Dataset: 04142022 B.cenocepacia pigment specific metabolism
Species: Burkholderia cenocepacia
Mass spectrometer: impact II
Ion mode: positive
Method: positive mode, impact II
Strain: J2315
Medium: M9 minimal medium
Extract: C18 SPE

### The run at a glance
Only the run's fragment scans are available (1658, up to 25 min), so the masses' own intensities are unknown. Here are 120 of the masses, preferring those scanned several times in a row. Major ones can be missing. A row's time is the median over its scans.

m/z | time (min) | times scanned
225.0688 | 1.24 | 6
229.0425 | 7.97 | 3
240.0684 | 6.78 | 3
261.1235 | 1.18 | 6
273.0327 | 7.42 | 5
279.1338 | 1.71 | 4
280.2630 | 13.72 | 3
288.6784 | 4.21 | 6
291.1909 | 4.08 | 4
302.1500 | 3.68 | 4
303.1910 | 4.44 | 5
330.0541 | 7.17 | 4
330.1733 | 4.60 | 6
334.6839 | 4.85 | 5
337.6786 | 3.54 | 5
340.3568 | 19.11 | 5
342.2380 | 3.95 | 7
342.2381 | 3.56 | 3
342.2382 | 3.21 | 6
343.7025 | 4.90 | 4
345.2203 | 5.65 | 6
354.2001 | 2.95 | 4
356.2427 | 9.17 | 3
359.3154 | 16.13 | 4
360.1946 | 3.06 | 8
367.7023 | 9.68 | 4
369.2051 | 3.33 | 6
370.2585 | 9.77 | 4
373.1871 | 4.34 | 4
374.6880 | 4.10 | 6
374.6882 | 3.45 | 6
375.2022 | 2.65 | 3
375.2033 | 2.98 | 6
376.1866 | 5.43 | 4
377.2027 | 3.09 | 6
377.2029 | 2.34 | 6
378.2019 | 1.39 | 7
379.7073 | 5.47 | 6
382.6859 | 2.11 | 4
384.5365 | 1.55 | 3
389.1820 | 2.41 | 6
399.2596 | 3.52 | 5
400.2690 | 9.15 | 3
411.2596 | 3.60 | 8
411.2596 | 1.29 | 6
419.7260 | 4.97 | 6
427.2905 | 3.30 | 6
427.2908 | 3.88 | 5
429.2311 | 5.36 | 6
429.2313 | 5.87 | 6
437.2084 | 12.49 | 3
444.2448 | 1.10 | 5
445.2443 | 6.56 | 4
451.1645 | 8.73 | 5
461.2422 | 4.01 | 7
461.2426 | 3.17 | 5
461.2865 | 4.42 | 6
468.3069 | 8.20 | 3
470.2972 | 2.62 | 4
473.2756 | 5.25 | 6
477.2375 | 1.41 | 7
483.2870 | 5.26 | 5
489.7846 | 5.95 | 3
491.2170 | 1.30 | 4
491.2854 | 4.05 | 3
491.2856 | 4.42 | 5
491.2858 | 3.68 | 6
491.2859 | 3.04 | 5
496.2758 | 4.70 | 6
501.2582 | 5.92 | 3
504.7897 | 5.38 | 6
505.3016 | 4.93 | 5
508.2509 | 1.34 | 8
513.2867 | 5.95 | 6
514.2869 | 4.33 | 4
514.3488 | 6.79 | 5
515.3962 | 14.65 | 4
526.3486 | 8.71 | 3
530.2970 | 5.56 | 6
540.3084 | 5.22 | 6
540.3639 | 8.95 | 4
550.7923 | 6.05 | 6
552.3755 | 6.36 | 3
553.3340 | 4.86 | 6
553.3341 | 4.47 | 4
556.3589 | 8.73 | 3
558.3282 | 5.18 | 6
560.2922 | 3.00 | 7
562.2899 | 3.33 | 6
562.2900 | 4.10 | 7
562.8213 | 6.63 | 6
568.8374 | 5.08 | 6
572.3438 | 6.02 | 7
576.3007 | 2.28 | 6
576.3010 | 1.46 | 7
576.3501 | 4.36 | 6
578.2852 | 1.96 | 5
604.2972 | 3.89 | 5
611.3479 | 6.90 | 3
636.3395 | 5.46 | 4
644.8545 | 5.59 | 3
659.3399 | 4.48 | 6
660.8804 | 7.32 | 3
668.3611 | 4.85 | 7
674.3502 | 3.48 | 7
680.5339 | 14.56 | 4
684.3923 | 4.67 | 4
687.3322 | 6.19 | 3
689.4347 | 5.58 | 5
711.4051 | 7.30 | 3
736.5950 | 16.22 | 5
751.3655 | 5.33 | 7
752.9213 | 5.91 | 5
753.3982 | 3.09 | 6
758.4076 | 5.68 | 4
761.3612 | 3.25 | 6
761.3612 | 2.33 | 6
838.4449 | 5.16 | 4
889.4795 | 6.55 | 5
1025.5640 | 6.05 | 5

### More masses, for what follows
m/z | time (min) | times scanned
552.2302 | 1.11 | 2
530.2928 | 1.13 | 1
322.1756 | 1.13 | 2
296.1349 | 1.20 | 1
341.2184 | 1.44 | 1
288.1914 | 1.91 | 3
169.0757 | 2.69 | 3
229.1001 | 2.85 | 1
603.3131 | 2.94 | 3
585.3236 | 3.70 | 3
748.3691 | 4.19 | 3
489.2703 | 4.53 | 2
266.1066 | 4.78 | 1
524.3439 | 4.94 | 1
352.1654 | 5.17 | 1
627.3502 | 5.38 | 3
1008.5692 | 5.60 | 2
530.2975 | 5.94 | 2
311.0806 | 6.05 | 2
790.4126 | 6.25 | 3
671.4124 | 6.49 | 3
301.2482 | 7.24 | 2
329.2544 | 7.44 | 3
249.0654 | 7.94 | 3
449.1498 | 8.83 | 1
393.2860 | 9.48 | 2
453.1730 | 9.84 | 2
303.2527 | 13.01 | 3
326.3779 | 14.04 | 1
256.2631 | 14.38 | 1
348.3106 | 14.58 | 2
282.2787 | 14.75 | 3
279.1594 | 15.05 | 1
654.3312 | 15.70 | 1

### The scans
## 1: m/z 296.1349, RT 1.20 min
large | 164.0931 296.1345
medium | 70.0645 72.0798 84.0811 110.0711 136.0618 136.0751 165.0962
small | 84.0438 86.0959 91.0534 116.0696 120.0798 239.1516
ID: [M+H]+ of C12H17N5O4; a weak lead is N6,N6-Dimethyladenosine, CN(C)c1ncnc2c1ncn2C1OC(CO)C(O)C1O or something close to it.
Annotated peaks:
  70.0645 = C4H8N+
  72.0798 = C4H10N+
  84.0811 = C5H10N+
  110.0711 = C5H8N3+
  136.0618 = C5H6N5+
  136.0751 = C8H10NO+
  164.0931 = C7H10N5+
  296.1345 = precursor

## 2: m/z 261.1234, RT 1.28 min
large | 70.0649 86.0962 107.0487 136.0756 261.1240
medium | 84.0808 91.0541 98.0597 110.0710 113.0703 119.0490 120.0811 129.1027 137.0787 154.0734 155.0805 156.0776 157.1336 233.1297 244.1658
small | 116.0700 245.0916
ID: Tentative: cyclo(tyrosyl-prolyl) (C14H16N2O3, [M+H]+), O=C1C(Cc2ccc(O)cc2)N=C(O)C2CCCN12, or a close isomer.
Annotated peaks:
  70.0649 = C4H8N+
  91.0541 = C7H7+
  98.0597 = C5H8NO+
  107.0487 = C7H7O+
  113.0703 = C5H9N2O+
  119.0490 = C8H7O+
  136.0756 = C8H10NO+
  154.0734 = C7H10N2O2+•
  155.0805 = C7H11N2O2+
  261.1240 = precursor

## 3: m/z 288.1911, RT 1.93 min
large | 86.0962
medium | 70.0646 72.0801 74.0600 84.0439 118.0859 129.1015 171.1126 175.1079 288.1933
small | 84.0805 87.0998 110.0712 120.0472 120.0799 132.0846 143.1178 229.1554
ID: [M+H]+ of C13H25N3O4; a weak lead is Ile-Gly-Val, CCC(C)C(N)C(=O)NCC(=O)NC(C(=O)O)C(C)C or something close to it.
Annotated peaks:
  70.0646 = C4H8N+
  72.0801 = C4H10N+
  74.0600 = C3H8NO+
  84.0439 = C4H6NO+
  86.0962 = C5H12N+
  118.0859 = C5H12NO2+
  120.0799 = C8H10N+
  129.1015 = C6H13N2O+
  171.1126 = C8H15N2O2+
  175.1079 = C7H15N2O3+
  288.1933 = precursor

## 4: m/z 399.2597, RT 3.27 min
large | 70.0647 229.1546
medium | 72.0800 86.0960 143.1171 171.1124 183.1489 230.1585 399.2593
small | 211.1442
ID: [M+H]+ of C19H34N4O5; a weak lead is CCC(C)C(NC(=O)C1CCCN1C(=O)C(NC(=O)C(C)N)C(C)C)C(=O)O or something close to it.
Annotated peaks:
  70.0647 = C4H8N+
  72.0800 = C4H10N+
  86.0960 = C5H12N+
  143.1171 = C7H15N2O+
  171.1124 = C8H15N2O2+
  183.1489 = C10H19N2O+
  211.1442 = C11H19N2O2+
  229.1546 = C11H21N2O3+
  399.2593 = precursor
Ranked candidates for C19H34N4O5 [M+H]+:
  CCC(C)C(NC(=O)C1CCCN1C(=O)C(NC(=O)C(C)N)C(C)C)C(=O)O (36%)
  CC(C)CC(NC(=O)C1CCCN1C(=O)C(NC(=O)C(C)N)C(C)C)C(=O)O (in silico) (3%)
  not listed (61%)

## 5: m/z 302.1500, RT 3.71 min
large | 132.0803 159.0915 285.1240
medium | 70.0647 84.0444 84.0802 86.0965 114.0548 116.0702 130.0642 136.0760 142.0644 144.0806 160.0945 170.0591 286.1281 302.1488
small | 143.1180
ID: [M+H]+ of C16H19N3O3; probably trp-pro, NC(Cc1c[nH]c2ccccc12)C(=O)N1CCCC1C(=O)O or a near isomer.
Annotated peaks:
  70.0647 = C4H8N+
  84.0444 = C4H6NO+
  84.0802 = C5H10N+
  86.0965 = C5H12N+
  114.0548 = C5H8NO2+
  116.0702 = C5H10NO2+
  130.0642 = C9H8N+
  132.0803 = C9H10N+
  136.0760 = C8H10NO+
  142.0644 = C10H8N+
  143.1180 = C7H15N2O+
  144.0806 = C10H10N+
  159.0915 = C10H11N2+
  170.0591 = C11H8NO+
  302.1488 = precursor

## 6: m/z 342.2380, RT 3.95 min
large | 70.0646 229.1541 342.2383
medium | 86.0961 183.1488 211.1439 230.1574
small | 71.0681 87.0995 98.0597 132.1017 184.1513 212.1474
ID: C17H31N3O4, seen as [M+H]+. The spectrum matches diprotin A, CCC(C)C(N)C(=O)N1CCCC1C(=O)NC(C(=O)O)C(C)CC (MSI level 2). A positional isomer or stereoisomer could give the same spectrum.
Annotated peaks:
  70.0646 = C4H8N+
  86.0961 = C5H12N+
  98.0597 = C5H8NO+
  132.1017 = C6H14NO2+
  183.1488 = C10H19N2O+
  211.1439 = C11H19N2O2+
  229.1541 = C11H21N2O3+
  342.2383 = precursor

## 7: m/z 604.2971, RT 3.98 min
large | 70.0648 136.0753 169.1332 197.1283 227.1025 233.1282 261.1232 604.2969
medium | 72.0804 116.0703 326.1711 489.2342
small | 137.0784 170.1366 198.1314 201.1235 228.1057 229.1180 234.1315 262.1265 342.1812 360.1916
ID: [M+H]+ of C29H41N5O9; probably beta-casochemotide-1, CC(C)C(NC(=O)C1CCCN1C(=O)C(N)Cc1ccc(O)cc1)C(=O)NC(CCC(=O)O)C(=O)N1CCCC1C(=O)O or a near isomer.
Annotated peaks:
  70.0648 = C4H8N+
  72.0804 = C4H10N+
  116.0703 = C5H10NO2+
  136.0753 = C8H10NO+
  169.1332 = C9H17N2O+
  197.1283 = C10H17N2O2+
  201.1235 = C9H17N2O3+
  227.1025 = C10H15N2O4+
  229.1180 = C10H17N2O4+
  233.1282 = C13H17N2O2+
  261.1232 = C14H17N2O3+
  326.1711 = C15H24N3O5+
  342.1812 = C19H24N3O3+
  360.1916 = C19H26N3O4+
  489.2342 = C24H33N4O7+
  604.2969 = precursor

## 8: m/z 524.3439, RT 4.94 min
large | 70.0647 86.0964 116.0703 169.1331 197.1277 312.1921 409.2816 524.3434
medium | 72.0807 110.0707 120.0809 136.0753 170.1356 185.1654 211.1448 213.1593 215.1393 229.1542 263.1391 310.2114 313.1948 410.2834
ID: [M+H]+ of C26H45N5O6; a weak lead is CC(C)CC(NC(=O)C(N)C(C)C)C(=O)N1CCCC1C(=O)NC(C(=O)N1CCCC1C(=O)O)C(C)C or something close to it.
Annotated peaks:
  70.0647 = C4H8N+
  72.0807 = C4H10N+
  86.0964 = C5H12N+
  110.0707 = C5H8N3+
  116.0703 = C5H10NO2+
  120.0809 = C8H10N+
  136.0753 = C8H10NO+
  169.1331 = C9H17N2O+
  185.1654 = C10H21N2O+
  197.1277 = C10H17N2O2+
  213.1593 = C11H21N2O2+
  215.1393 = C10H19N2O3+
  229.1542 = C11H21N2O3+
  263.1391 = C14H19N2O3+
  310.2114 = C16H28N3O3+
  312.1921 = C15H26N3O4+
  524.3434 = precursor

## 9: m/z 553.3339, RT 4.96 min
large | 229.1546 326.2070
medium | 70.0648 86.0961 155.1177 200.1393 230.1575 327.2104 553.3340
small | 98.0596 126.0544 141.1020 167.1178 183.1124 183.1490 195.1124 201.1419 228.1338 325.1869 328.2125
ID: [M+H]+ of C26H44N6O7; a weak lead is CCC(C)C(NC(=O)C(N)CC(N)=O)C(=O)N1CCCC1C(=O)N1CCCC1C(=O)NC(CC(C)C)C(=O)O or something close to it. Class: Polypeptides.
Annotated peaks:
  70.0648 = C4H8N+
  86.0961 = C5H12N+
  126.0544 = C6H8NO2+
  155.1177 = C8H15N2O+
  183.1124 = C9H15N2O2+
  200.1393 = C9H18N3O2+
  229.1546 = C11H21N2O3+
  325.1869 = C15H25N4O4+
  326.2070 = C16H28N3O4+
  553.3340 = precursor

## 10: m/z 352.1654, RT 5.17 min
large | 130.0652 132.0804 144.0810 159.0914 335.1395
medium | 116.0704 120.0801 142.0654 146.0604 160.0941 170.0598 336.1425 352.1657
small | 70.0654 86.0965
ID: Trp-Phe, C20H21N3O3, [M+H]+, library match (level 2). SMILES c1ccc2c(CC(N)C(=O)NC(Cc3ccccc3)C(=O)O)c[nH]c2c1.
Annotated peaks:
  120.0801 = C8H10N+ phenylalanine immonium
  130.0652 = C9H8N+ indolylmethyl (quinolinium)
  132.0804 = C9H10N+ (piece *Cc1c[nH]c2ccccc12)
  142.0654 = C10H8N+
  144.0810 = C10H10N+
  146.0604 = C9H8NO+
  159.0914 = C10H11N2+ tryptophan immonium
  170.0598 = C11H8NO+
  335.1395 = C20H19N2O3+
  352.1657 = precursor

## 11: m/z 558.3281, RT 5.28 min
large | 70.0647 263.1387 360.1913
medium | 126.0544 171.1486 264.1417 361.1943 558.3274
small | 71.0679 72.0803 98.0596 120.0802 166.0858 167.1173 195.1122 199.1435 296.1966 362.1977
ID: [M+H]+ of C29H43N5O6; probably CC(C)C(N)C(=O)NC(C(=O)N1CCCC1C(=O)N1CCCC1C(=O)NC(Cc1ccccc1)C(=O)O)C(C)C or a near isomer. Class: Polypeptides.
Annotated peaks:
  70.0647 = C4H8N+
  72.0803 = C4H10N+
  98.0596 = C5H8NO+
  126.0544 = C6H8NO2+
  171.1486 = C9H19N2O+
  263.1387 = C14H19N2O3+
  360.1913 = C19H26N3O4+
  558.3274 = precursor

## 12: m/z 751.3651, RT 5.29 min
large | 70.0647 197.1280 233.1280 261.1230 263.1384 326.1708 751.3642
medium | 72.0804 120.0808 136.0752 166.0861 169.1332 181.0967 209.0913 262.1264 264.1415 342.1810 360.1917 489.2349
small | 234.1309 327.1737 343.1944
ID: [M+H]+ of C38H50N6O10; probably CC(C)C(NC(=O)C1CCCN1C(=O)C(N)Cc1ccc(O)cc1)C(=O)NC(CCC(=O)O)C(=O)N1CCCC1C(=O)NC(Cc1ccccc1)C(=O)O or a near isomer.
Annotated peaks:
  70.0647 = C4H8N+
  72.0804 = C4H10N+
  120.0808 = C8H10N+
  136.0752 = C8H10NO+
  166.0861 = C9H12NO2+
  169.1332 = C9H17N2O+
  181.0967 = C9H13N2O2+
  197.1280 = C10H17N2O2+
  209.0913 = C10H13N2O3+
  233.1280 = C13H17N2O2+
  261.1230 = C14H17N2O3+
  263.1384 = C14H19N2O3+
  326.1708 = C15H24N3O5+
  342.1810 = C19H24N3O3+
  360.1917 = C19H26N3O4+
  751.3642 = precursor

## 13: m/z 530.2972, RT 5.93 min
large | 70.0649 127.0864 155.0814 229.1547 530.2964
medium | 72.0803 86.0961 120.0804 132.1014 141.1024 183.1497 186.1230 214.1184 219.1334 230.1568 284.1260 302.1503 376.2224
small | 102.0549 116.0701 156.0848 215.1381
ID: [M+H]+ of C27H39N5O6; a weak lead is CCC(C)C(NC(=O)C1CCCN1C(=O)C(Cc1ccccc1)NC(=O)C1CCCN1C(=O)CN)C(=O)O or something close to it.
Annotated peaks:
  70.0649 = C4H8N+
  72.0803 = C4H10N+
  86.0961 = C5H12N+
  120.0804 = C8H10N+
  127.0864 = C6H11N2O+
  132.1014 = C6H14NO2+
  141.1024 = C7H13N2O+
  155.0814 = C7H11N2O2+
  183.1497 = C10H19N2O+
  186.1230 = C8H16N3O2+
  214.1184 = C9H16N3O3+
  215.1381 = C10H19N2O3+
  219.1334 = C9H19N2O4+
  229.1547 = C11H21N2O3+
  284.1260 = C15H16N4O2+•
  376.2224 = C20H30N3O4+
  530.2964 = precursor
Ranked candidates for C27H39N5O6 [M+H]+:
  CCC(C)C(NC(=O)C1CCCN1C(=O)C(Cc1ccccc1)NC(=O)C1CCCN1C(=O)CN)C(=O)O (41%)
  CC(C)CC(NC(=O)C1CCCN1C(=O)C(Cc1ccccc1)NC(=O)C1CCCN1C(=O)CN)C(=O)O (18%)
  not listed (41%)

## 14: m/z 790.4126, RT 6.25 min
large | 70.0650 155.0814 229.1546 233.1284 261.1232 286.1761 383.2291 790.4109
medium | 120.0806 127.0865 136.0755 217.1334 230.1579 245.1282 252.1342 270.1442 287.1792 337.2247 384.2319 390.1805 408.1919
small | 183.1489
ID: [M+H]+ of C41H55N7O9; probably CCC(C)C(NC(=O)C1CCCN1C(=O)CNC(=O)C1CCCN1C(=O)C(Cc1ccccc1)NC(=O)C1CCCN1C(=O)C(N)Cc1ccc(O)cc1)C(=O)O or a near isomer.
Annotated peaks:
  70.0650 = C4H8N+
  120.0806 = C8H10N+
  127.0865 = C6H11N2O+
  136.0755 = C8H10NO+
  155.0814 = C7H11N2O2+
  183.1489 = C10H19N2O+
  217.1334 = C13H17N2O+
  229.1546 = C11H21N2O3+
  233.1284 = C13H17N2O2+
  245.1282 = C14H17N2O2+
  252.1342 = C12H18N3O3+
  261.1232 = C14H17N2O3+
  270.1442 = C12H20N3O4+
  383.2291 = C18H31N4O5+
  390.1805 = C23H24N3O3+
  790.4109 = precursor

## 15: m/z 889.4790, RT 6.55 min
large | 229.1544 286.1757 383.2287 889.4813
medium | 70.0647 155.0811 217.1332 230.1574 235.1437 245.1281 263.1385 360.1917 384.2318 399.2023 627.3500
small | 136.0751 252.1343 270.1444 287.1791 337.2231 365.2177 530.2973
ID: [M+H]+ of C46H64N8O10; a weak lead is CCC(C)C(NC(=O)C1CCCN1C(=O)CNC(=O)C1CCCN1C(=O)C(Cc1ccccc1)NC(=O)C1CCCN1C(=O)C(Cc1ccc(O)cc1)NC(=O)C(N)C(C)C)C(=O)O or something close to it.
Annotated peaks:
  70.0647 = C4H8N+
  136.0751 = C8H10NO+
  155.0811 = C7H11N2O2+
  217.1332 = C13H17N2O+
  229.1544 = C11H21N2O3+
  235.1437 = C13H19N2O2+
  245.1281 = C14H17N2O2+
  263.1385 = C14H19N2O3+
  286.1757 = C13H24N3O4+
  337.2231 = C17H29N4O3+
  530.2973 = C27H40N5O6+
  889.4813 = precursor
Ranked candidates for C46H64N8O10 [M+H]+:
  CCC(C)C(NC(=O)C1CCCN1C(=O)CNC(=O)C1CCCN1C(=O)C(Cc1ccccc1)NC(=O)C1CCCN1C(=O)C(Cc1ccc(O)cc1)NC(=O)C(N)C(C)C)C(=O)O (38%)
  not listed (62%)

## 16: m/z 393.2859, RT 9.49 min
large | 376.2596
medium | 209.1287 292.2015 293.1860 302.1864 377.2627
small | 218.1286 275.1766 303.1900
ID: Tentatively CC(C)(C)C(=O)Nc1cc(NC(=O)C(C)(C)C)cc(NC(=O)C(C)(C)C)c1 (C21H33N3O3, [M+NH4]+).
Annotated peaks:
  209.1287 = C11H17N2O2+
  292.2015 = C16H26N3O2+
  293.1860 = C16H25N2O3+
  302.1864 = C19H26O3+•
  376.2596 = C21H34N3O3+
Ranked candidates for C21H33N3O3 [M+NH4]+:
  CC(C)(C)C(=O)Nc1cc(NC(=O)C(C)(C)C)cc(NC(=O)C(C)(C)C)c1 (67%)
  N-[3,5-bis(2-methylbutanoylamino)phenyl]-2-methylbutanamide, CCC(C)C(=O)Nc1cc(NC(=O)C(C)CC)cc(NC(=O)C(C)CC)c1 (5%)
  not listed (28%)

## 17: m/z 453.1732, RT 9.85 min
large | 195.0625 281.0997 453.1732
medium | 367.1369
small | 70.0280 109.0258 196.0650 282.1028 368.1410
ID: Tentatively CC1CC(=O)OC(C)CC(=O)OC(C)CC(=O)OC(C)CC(=O)OC(C)CC(=O)O1 (C20H30O10, [M+Na]+). Class: Carboxylic acids and derivatives.
Annotated peaks:
  195.0625 = C8H12NaO4+
  281.0997 = C12H18NaO6+
  453.1732 = precursor
Ranked candidates for C20H30O10 [M+Na]+:
  CC1CC(=O)OC(C)CC(=O)OC(C)CC(=O)OC(C)CC(=O)OC(C)CC(=O)O1 (51%)
  CCC1OC(=O)C(CC)OC(=O)C(CC)OC(=O)C(CC)OC(=O)C(CC)OC1=O (4%)
  not listed (45%)

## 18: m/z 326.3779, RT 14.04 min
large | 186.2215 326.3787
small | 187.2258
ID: [M]+ of C22H48N: Didecyl-dimethylammonium, CCCCCCCCCC[N+](C)(C)CCCCCCCCCC, or an isomer much like it.
Annotated peaks:
  186.2215 = C12H28N+
  326.3787 = precursor

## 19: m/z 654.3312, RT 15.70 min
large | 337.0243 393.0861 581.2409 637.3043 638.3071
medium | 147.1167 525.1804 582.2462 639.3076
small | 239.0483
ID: Tentatively CC(C)(C)c1ccc(OP2(=O)OCC3(CO2)COP(=O)(Oc2ccc(C(C)(C)C)cc2C(C)(C)C)OC3)c(C(C)(C)C)c1 (C33H50O8P2, [M+NH4]+). This scan alone may not settle the call.
Annotated peaks:
  147.1167 = C11H15+
  393.0861 = C15H23O8P2+
  525.1804 = C25H35O8P2+
  581.2409 = C29H43O8P2+
  637.3043 = C33H51O8P2+
Ranked candidates for C33H50O8P2 [M+NH4]+:
  CC(C)(C)c1ccc(OP2(=O)OCC3(CO2)COP(=O)(Oc2ccc(C(C)(C)C)cc2C(C)(C)C)OC3)c(C(C)(C)C)c1 (57%)
  not listed (43%)

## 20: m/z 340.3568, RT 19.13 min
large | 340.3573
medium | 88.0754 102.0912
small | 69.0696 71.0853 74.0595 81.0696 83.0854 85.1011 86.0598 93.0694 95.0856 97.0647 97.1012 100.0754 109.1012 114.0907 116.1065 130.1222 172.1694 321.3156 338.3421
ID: [M+H]+ of C22H45NO; probably Docosanamide, CCCCCCCCCCCCCCCCCCCCCC(N)=O or a near isomer. Class: Fatty Acyls.
Annotated peaks:
  69.0696 = C5H9+
  71.0853 = C5H11+
  74.0595 = C3H8NO+
  81.0696 = C6H9+
  83.0854 = C6H11+
  85.1011 = C6H13+
  86.0598 = C4H8NO+
  88.0754 = C4H10NO+
  93.0694 = C7H9+
  95.0856 = C7H11+
  97.0647 = C6H9O+
  97.1012 = C7H13+
  100.0754 = C5H10NO+
  102.0912 = C5H12NO+
  109.1012 = C8H13+
  114.0907 = C6H12NO+
  116.1065 = C6H14NO+
  130.1222 = C7H16NO+
  172.1694 = C10H22NO+
  340.3573 = precursor

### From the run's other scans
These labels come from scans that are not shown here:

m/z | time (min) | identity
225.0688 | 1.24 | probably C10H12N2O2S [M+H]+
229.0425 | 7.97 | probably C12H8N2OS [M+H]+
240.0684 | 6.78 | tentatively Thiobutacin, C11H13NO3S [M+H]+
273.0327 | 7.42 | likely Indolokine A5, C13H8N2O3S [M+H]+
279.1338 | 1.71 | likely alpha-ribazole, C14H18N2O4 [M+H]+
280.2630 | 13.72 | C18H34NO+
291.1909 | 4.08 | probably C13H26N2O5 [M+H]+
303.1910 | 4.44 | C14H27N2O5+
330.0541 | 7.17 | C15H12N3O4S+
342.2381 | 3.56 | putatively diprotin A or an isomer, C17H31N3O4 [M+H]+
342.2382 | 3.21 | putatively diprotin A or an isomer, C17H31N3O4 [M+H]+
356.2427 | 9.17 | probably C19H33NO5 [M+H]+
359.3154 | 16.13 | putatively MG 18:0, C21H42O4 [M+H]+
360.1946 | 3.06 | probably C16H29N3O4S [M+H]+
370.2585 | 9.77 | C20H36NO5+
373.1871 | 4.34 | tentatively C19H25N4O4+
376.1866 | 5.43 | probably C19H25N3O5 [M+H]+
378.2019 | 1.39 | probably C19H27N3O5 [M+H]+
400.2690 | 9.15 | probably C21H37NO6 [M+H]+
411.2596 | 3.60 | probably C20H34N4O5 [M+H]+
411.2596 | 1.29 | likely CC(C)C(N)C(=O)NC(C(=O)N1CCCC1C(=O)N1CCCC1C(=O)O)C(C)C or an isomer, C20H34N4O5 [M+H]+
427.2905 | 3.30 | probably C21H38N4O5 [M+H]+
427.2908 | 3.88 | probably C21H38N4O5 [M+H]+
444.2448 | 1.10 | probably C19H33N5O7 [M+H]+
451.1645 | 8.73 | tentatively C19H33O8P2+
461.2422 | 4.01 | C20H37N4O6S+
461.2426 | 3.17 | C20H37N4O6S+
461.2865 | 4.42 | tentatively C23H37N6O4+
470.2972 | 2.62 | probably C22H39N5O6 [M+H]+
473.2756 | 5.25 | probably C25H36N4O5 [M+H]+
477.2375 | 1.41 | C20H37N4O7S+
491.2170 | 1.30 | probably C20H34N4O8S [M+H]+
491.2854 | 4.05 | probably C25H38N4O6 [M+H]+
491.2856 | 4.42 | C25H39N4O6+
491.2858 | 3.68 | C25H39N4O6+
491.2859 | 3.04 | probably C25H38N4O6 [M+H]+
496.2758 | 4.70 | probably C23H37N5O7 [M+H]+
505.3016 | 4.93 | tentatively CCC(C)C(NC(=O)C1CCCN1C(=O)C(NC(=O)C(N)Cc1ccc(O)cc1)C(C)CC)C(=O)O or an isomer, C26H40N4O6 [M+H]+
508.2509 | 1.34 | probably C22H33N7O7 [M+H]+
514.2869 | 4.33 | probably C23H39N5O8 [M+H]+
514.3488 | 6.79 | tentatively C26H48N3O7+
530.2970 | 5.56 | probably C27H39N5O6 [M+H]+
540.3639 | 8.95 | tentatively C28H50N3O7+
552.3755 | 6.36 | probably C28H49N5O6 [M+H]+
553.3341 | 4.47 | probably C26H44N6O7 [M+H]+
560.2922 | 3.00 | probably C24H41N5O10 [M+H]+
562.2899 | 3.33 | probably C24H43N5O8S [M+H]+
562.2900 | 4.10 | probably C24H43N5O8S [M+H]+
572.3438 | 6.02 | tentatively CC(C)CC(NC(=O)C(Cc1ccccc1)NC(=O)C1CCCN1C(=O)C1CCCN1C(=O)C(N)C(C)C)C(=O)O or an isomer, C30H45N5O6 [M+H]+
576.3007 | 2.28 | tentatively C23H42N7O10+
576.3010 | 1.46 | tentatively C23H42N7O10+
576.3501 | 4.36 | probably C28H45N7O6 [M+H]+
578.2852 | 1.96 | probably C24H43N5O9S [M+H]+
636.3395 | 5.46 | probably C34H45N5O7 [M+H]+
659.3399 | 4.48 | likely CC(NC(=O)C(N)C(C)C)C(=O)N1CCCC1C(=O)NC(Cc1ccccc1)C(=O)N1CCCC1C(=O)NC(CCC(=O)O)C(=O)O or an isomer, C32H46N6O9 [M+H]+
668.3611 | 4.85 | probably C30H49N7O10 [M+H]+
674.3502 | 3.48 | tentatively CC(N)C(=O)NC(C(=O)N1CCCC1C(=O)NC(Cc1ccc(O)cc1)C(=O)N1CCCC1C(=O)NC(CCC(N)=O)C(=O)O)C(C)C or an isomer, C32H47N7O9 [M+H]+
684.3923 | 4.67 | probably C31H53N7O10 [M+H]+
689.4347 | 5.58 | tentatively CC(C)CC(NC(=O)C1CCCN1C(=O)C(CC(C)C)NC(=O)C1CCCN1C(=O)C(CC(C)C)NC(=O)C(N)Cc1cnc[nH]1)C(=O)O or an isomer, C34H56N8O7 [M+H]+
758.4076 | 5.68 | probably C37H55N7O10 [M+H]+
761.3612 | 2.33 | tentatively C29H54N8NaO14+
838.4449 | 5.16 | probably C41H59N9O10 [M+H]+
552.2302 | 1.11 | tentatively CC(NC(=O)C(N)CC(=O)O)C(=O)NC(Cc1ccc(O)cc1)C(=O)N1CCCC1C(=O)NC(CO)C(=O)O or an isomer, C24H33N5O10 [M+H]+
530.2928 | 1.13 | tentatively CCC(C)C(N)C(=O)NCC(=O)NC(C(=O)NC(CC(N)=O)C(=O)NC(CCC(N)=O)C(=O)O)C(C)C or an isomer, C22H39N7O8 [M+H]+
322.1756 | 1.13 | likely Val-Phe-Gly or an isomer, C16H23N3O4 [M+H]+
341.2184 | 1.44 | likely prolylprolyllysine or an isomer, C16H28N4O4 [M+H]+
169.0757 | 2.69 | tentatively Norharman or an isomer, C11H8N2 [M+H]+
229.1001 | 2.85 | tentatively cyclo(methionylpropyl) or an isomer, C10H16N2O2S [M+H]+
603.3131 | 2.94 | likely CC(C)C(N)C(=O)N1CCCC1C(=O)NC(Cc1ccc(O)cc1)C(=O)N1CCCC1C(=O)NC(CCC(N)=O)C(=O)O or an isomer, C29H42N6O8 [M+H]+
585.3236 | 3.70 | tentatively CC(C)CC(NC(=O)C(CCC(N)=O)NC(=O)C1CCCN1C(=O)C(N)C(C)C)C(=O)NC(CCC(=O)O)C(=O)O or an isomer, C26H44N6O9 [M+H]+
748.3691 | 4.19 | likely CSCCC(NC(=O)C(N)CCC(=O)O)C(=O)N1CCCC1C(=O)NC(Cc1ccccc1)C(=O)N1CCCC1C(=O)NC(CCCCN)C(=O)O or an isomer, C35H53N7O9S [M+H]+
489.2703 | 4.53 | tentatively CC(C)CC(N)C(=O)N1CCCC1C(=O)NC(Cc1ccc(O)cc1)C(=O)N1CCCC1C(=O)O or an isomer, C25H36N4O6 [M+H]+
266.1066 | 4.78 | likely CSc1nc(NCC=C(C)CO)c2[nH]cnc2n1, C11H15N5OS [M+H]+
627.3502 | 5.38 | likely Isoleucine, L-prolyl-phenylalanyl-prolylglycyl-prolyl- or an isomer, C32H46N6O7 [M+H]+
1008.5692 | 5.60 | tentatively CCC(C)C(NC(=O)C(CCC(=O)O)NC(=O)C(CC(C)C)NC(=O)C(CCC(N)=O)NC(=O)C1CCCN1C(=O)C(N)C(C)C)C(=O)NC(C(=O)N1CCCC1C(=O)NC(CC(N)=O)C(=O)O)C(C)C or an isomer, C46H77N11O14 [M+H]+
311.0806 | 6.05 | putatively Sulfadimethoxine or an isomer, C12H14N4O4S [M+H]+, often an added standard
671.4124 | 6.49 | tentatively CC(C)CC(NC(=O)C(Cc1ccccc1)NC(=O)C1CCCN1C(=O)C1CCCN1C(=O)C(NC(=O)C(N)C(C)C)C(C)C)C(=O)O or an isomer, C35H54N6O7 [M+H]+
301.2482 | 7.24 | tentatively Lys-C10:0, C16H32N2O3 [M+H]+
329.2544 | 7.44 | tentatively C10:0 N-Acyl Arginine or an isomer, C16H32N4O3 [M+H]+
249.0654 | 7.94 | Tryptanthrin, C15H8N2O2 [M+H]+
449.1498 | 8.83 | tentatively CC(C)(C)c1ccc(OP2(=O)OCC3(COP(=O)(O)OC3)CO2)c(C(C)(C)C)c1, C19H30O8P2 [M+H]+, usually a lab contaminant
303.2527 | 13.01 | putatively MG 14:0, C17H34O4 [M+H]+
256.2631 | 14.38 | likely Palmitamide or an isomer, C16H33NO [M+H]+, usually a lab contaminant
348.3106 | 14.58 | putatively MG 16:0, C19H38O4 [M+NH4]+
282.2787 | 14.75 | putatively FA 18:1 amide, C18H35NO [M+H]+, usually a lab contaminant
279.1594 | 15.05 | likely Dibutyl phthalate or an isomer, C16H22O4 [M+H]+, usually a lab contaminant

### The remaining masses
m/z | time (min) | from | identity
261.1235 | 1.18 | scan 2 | tentatively cyclo(tyrosyl-prolyl) or an isomer, C14H16N2O3 [M+H]+
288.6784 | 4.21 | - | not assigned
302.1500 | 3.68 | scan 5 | likely trp-pro or an isomer, C16H19N3O3 [M+H]+
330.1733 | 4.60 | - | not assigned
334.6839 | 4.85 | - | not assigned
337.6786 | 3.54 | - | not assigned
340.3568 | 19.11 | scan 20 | likely Docosanamide or an isomer, C22H45NO [M+H]+, usually a lab contaminant
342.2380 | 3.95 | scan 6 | putatively diprotin A or an isomer, C17H31N3O4 [M+H]+
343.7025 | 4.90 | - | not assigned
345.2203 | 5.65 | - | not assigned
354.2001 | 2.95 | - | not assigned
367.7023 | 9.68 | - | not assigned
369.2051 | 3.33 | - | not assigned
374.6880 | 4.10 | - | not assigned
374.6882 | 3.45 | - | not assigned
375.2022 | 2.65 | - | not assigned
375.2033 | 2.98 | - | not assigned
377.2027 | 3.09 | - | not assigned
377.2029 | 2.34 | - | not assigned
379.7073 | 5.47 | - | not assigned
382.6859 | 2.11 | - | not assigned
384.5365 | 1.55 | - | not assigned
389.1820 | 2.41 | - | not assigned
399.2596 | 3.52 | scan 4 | tentatively CCC(C)C(NC(=O)C1CCCN1C(=O)C(NC(=O)C(C)N)C(C)C)C(=O)O or an isomer, C19H34N4O5 [M+H]+
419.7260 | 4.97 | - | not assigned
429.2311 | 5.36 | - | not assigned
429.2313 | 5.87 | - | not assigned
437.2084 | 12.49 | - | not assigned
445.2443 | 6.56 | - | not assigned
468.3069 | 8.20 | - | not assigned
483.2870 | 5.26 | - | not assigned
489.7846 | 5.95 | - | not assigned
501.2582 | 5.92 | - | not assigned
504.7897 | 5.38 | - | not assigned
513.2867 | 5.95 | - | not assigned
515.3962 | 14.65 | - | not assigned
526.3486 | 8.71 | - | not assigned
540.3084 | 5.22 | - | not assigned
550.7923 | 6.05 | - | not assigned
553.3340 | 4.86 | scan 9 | tentatively CCC(C)C(NC(=O)C(N)CC(N)=O)C(=O)N1CCCC1C(=O)N1CCCC1C(=O)NC(CC(C)C)C(=O)O or an isomer, C26H44N6O7 [M+H]+
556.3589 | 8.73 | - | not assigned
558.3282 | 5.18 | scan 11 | likely CC(C)C(N)C(=O)NC(C(=O)N1CCCC1C(=O)N1CCCC1C(=O)NC(Cc1ccccc1)C(=O)O)C(C)C or an isomer, C29H43N5O6 [M+H]+
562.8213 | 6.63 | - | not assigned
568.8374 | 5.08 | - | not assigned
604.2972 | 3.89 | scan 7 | likely beta-casochemotide-1 or an isomer, C29H41N5O9 [M+H]+
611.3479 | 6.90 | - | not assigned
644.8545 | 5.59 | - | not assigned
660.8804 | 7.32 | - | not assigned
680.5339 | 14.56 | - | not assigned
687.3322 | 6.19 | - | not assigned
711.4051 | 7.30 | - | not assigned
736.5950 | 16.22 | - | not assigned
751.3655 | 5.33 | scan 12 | likely CC(C)C(NC(=O)C1CCCN1C(=O)C(N)Cc1ccc(O)cc1)C(=O)NC(CCC(=O)O)C(=O)N1CCCC1C(=O)NC(Cc1ccccc1)C(=O)O or an isomer, C38H50N6O10 [M+H]+
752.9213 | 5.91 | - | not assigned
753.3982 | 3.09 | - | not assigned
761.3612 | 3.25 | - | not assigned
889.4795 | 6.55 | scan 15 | tentatively CCC(C)C(NC(=O)C1CCCN1C(=O)CNC(=O)C1CCCN1C(=O)C(Cc1ccccc1)NC(=O)C1CCCN1C(=O)C(Cc1ccc(O)cc1)NC(=O)C(N)C(C)C)C(=O)O or an isomer, C46H64N8O10 [M+H]+
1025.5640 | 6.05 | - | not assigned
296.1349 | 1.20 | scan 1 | tentatively N6,N6-Dimethyladenosine or an isomer, C12H17N5O4 [M+H]+
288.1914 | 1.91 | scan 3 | tentatively Ile-Gly-Val or an isomer, C13H25N3O4 [M+H]+
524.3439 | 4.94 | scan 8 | tentatively CC(C)CC(NC(=O)C(N)C(C)C)C(=O)N1CCCC1C(=O)NC(C(=O)N1CCCC1C(=O)O)C(C)C or an isomer, C26H45N5O6 [M+H]+
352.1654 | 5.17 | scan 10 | putatively Trp-Phe, C20H21N3O3 [M+H]+
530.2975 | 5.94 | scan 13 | tentatively CCC(C)C(NC(=O)C1CCCN1C(=O)C(Cc1ccccc1)NC(=O)C1CCCN1C(=O)CN)C(=O)O or an isomer, C27H39N5O6 [M+H]+
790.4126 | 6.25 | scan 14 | likely CCC(C)C(NC(=O)C1CCCN1C(=O)CNC(=O)C1CCCN1C(=O)C(Cc1ccccc1)NC(=O)C1CCCN1C(=O)C(N)Cc1ccc(O)cc1)C(=O)O or an isomer, C41H55N7O9 [M+H]+
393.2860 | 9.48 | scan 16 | tentatively CC(C)(C)C(=O)Nc1cc(NC(=O)C(C)(C)C)cc(NC(=O)C(C)(C)C)c1, C21H33N3O3 [M+NH4]+, usually a lab contaminant
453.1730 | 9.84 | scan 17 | tentatively CC1CC(=O)OC(C)CC(=O)OC(C)CC(=O)OC(C)CC(=O)OC(C)CC(=O)O1, C20H30O10 [M+Na]+, usually a lab contaminant
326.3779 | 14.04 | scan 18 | Didecyl-dimethylammonium or an isomer, C22H48N [M]+, usually a lab contaminant
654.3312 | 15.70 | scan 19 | tentatively CC(C)(C)c1ccc(OP2(=O)OCC3(CO2)COP(=O)(Oc2ccc(C(C)(C)C)cc2C(C)(C)C)OC3)c(C(C)(C)C)c1, C33H50O8P2 [M+NH4]+, usually a lab contaminant

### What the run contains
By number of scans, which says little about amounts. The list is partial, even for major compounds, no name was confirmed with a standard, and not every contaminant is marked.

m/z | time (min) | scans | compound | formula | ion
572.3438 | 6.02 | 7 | tentatively CC(C)CC(NC(=O)C(Cc1ccccc1)NC(=O)C1CCCN1C(=O)C1CCCN1C(=O)C(N)C(C)C)C(=O)O or an isomer | C30H45N5O6 | [M+H]+
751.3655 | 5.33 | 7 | likely CC(C)C(NC(=O)C1CCCN1C(=O)C(N)Cc1ccc(O)cc1)C(=O)NC(CCC(=O)O)C(=O)N1CCCC1C(=O)NC(Cc1ccccc1)C(=O)O or an isomer | C38H50N6O10 | [M+H]+
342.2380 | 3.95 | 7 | putatively diprotin A or an isomer | C17H31N3O4 | [M+H]+
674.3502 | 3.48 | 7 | tentatively CC(N)C(=O)NC(C(=O)N1CCCC1C(=O)NC(Cc1ccc(O)cc1)C(=O)N1CCCC1C(=O)NC(CCC(N)=O)C(=O)O)C(C)C or an isomer | C32H47N7O9 | [M+H]+
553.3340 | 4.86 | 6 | tentatively CCC(C)C(NC(=O)C(N)CC(N)=O)C(=O)N1CCCC1C(=O)N1CCCC1C(=O)NC(CC(C)C)C(=O)O or an isomer | C26H44N6O7 | [M+H]+
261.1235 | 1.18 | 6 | tentatively cyclo(tyrosyl-prolyl) or an isomer | C14H16N2O3 | [M+H]+
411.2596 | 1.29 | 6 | likely CC(C)C(N)C(=O)NC(C(=O)N1CCCC1C(=O)N1CCCC1C(=O)O)C(C)C or an isomer | C20H34N4O5 | [M+H]+
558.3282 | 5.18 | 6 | likely CC(C)C(N)C(=O)NC(C(=O)N1CCCC1C(=O)N1CCCC1C(=O)NC(Cc1ccccc1)C(=O)O)C(C)C or an isomer | C29H43N5O6 | [M+H]+
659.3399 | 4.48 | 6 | likely CC(NC(=O)C(N)C(C)C)C(=O)N1CCCC1C(=O)NC(Cc1ccccc1)C(=O)N1CCCC1C(=O)NC(CCC(=O)O)C(=O)O or an isomer | C32H46N6O9 | [M+H]+
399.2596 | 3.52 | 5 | tentatively CCC(C)C(NC(=O)C1CCCN1C(=O)C(NC(=O)C(C)N)C(C)C)C(=O)O or an isomer | C19H34N4O5 | [M+H]+
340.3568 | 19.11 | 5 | likely Docosanamide or an isomer, usually a lab contaminant | C22H45NO | [M+H]+
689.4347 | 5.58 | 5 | tentatively CC(C)CC(NC(=O)C1CCCN1C(=O)C(CC(C)C)NC(=O)C1CCCN1C(=O)C(CC(C)C)NC(=O)C(N)Cc1cnc[nH]1)C(=O)O or an isomer | C34H56N8O7 | [M+H]+
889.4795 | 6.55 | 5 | tentatively CCC(C)C(NC(=O)C1CCCN1C(=O)CNC(=O)C1CCCN1C(=O)C(Cc1ccccc1)NC(=O)C1CCCN1C(=O)C(Cc1ccc(O)cc1)NC(=O)C(N)C(C)C)C(=O)O or an isomer | C46H64N8O10 | [M+H]+
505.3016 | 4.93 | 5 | tentatively CCC(C)C(NC(=O)C1CCCN1C(=O)C(NC(=O)C(N)Cc1ccc(O)cc1)C(C)CC)C(=O)O or an isomer | C26H40N4O6 | [M+H]+
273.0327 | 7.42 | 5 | likely Indolokine A5 | C13H8N2O3S | [M+H]+
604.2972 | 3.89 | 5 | likely beta-casochemotide-1 or an isomer | C29H41N5O9 | [M+H]+
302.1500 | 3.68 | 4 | likely trp-pro or an isomer | C16H19N3O3 | [M+H]+
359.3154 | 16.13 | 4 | putatively MG 18:0 | C21H42O4 | [M+H]+
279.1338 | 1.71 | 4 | likely alpha-ribazole | C14H18N2O4 | [M+H]+
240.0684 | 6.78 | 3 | tentatively Thiobutacin | C11H13NO3S | [M+H]+
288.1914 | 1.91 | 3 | tentatively Ile-Gly-Val or an isomer | C13H25N3O4 | [M+H]+
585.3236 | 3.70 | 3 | tentatively CC(C)CC(NC(=O)C(CCC(N)=O)NC(=O)C1CCCN1C(=O)C(N)C(C)C)C(=O)NC(CCC(=O)O)C(=O)O or an isomer | C26H44N6O9 | [M+H]+
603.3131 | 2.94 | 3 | likely CC(C)C(N)C(=O)N1CCCC1C(=O)NC(Cc1ccc(O)cc1)C(=O)N1CCCC1C(=O)NC(CCC(N)=O)C(=O)O or an isomer | C29H42N6O8 | [M+H]+
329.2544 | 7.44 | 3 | tentatively C10:0 N-Acyl Arginine or an isomer | C16H32N4O3 | [M+H]+
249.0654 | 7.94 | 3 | Tryptanthrin | C15H8N2O2 | [M+H]+
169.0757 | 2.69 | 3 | tentatively Norharman or an isomer | C11H8N2 | [M+H]+
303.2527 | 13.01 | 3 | putatively MG 14:0 | C17H34O4 | [M+H]+
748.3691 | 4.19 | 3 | likely CSCCC(NC(=O)C(N)CCC(=O)O)C(=O)N1CCCC1C(=O)NC(Cc1ccccc1)C(=O)N1CCCC1C(=O)NC(CCCCN)C(=O)O or an isomer | C35H53N7O9S | [M+H]+
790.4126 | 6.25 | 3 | likely CCC(C)C(NC(=O)C1CCCN1C(=O)CNC(=O)C1CCCN1C(=O)C(Cc1ccccc1)NC(=O)C1CCCN1C(=O)C(N)Cc1ccc(O)cc1)C(=O)O or an isomer | C41H55N7O9 | [M+H]+
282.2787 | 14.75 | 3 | putatively FA 18:1 amide, usually a lab contaminant | C18H35NO | [M+H]+
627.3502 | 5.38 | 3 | likely Isoleucine, L-prolyl-phenylalanyl-prolylglycyl-prolyl- or an isomer | C32H46N6O7 | [M+H]+
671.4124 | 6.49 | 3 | tentatively CC(C)CC(NC(=O)C(Cc1ccccc1)NC(=O)C1CCCN1C(=O)C1CCCN1C(=O)C(NC(=O)C(N)C(C)C)C(C)C)C(=O)O or an isomer | C35H54N6O7 | [M+H]+
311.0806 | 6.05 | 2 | putatively Sulfadimethoxine or an isomer, often an added standard | C12H14N4O4S | [M+H]+
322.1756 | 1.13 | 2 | likely Val-Phe-Gly or an isomer | C16H23N3O4 | [M+H]+
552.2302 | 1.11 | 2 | tentatively CC(NC(=O)C(N)CC(=O)O)C(=O)NC(Cc1ccc(O)cc1)C(=O)N1CCCC1C(=O)NC(CO)C(=O)O or an isomer | C24H33N5O10 | [M+H]+
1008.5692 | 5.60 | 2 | tentatively CCC(C)C(NC(=O)C(CCC(=O)O)NC(=O)C(CC(C)C)NC(=O)C(CCC(N)=O)NC(=O)C1CCCN1C(=O)C(N)C(C)C)C(=O)NC(C(=O)N1CCCC1C(=O)NC(CC(N)=O)C(=O)O)C(C)C or an isomer | C46H77N11O14 | [M+H]+
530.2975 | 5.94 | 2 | tentatively CCC(C)C(NC(=O)C1CCCN1C(=O)C(Cc1ccccc1)NC(=O)C1CCCN1C(=O)CN)C(=O)O or an isomer | C27H39N5O6 | [M+H]+
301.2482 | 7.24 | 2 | tentatively Lys-C10:0 | C16H32N2O3 | [M+H]+
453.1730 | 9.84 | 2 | tentatively CC1CC(=O)OC(C)CC(=O)OC(C)CC(=O)OC(C)CC(=O)OC(C)CC(=O)O1, usually a lab contaminant | C20H30O10 | [M+Na]+
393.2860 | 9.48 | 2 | tentatively CC(C)(C)C(=O)Nc1cc(NC(=O)C(C)(C)C)cc(NC(=O)C(C)(C)C)c1, usually a lab contaminant | C21H33N3O3 | [M+NH4]+
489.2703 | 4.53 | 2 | tentatively CC(C)CC(N)C(=O)N1CCCC1C(=O)NC(Cc1ccc(O)cc1)C(=O)N1CCCC1C(=O)O or an isomer | C25H36N4O6 | [M+H]+
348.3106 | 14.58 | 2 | putatively MG 16:0 | C19H38O4 | [M+NH4]+
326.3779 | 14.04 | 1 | Didecyl-dimethylammonium or an isomer, usually a lab contaminant | C22H48N | [M]+
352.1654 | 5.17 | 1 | putatively Trp-Phe | C20H21N3O3 | [M+H]+
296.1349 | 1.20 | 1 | tentatively N6,N6-Dimethyladenosine or an isomer | C12H17N5O4 | [M+H]+
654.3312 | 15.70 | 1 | tentatively CC(C)(C)c1ccc(OP2(=O)OCC3(CO2)COP(=O)(Oc2ccc(C(C)(C)C)cc2C(C)(C)C)OC3)c(C(C)(C)C)c1, usually a lab contaminant | C33H50O8P2 | [M+NH4]+
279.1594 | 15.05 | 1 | likely Dibutyl phthalate or an isomer, usually a lab contaminant | C16H22O4 | [M+H]+
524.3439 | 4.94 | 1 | tentatively CC(C)CC(NC(=O)C(N)C(C)C)C(=O)N1CCCC1C(=O)NC(C(=O)N1CCCC1C(=O)O)C(C)C or an isomer | C26H45N5O6 | [M+H]+
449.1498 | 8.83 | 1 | tentatively CC(C)(C)c1ccc(OP2(=O)OCC3(COP(=O)(O)OC3)CO2)c(C(C)(C)C)c1, usually a lab contaminant | C19H30O8P2 | [M+H]+
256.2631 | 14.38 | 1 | likely Palmitamide or an isomer, usually a lab contaminant | C16H33NO | [M+H]+
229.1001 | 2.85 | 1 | tentatively cyclo(methionylpropyl) or an isomer | C10H16N2O2S | [M+H]+
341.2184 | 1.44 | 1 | likely prolylprolyllysine or an isomer | C16H28N4O4 | [M+H]+
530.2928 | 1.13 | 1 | tentatively CCC(C)C(N)C(=O)NCC(=O)NC(C(=O)NC(CC(N)=O)C(=O)NC(CCC(N)=O)C(=O)O)C(C)C or an isomer | C22H39N7O8 | [M+H]+
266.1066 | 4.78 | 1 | likely CSc1nc(NCC=C(C)CO)c2[nH]cnc2n1 | C11H15N5OS | [M+H]+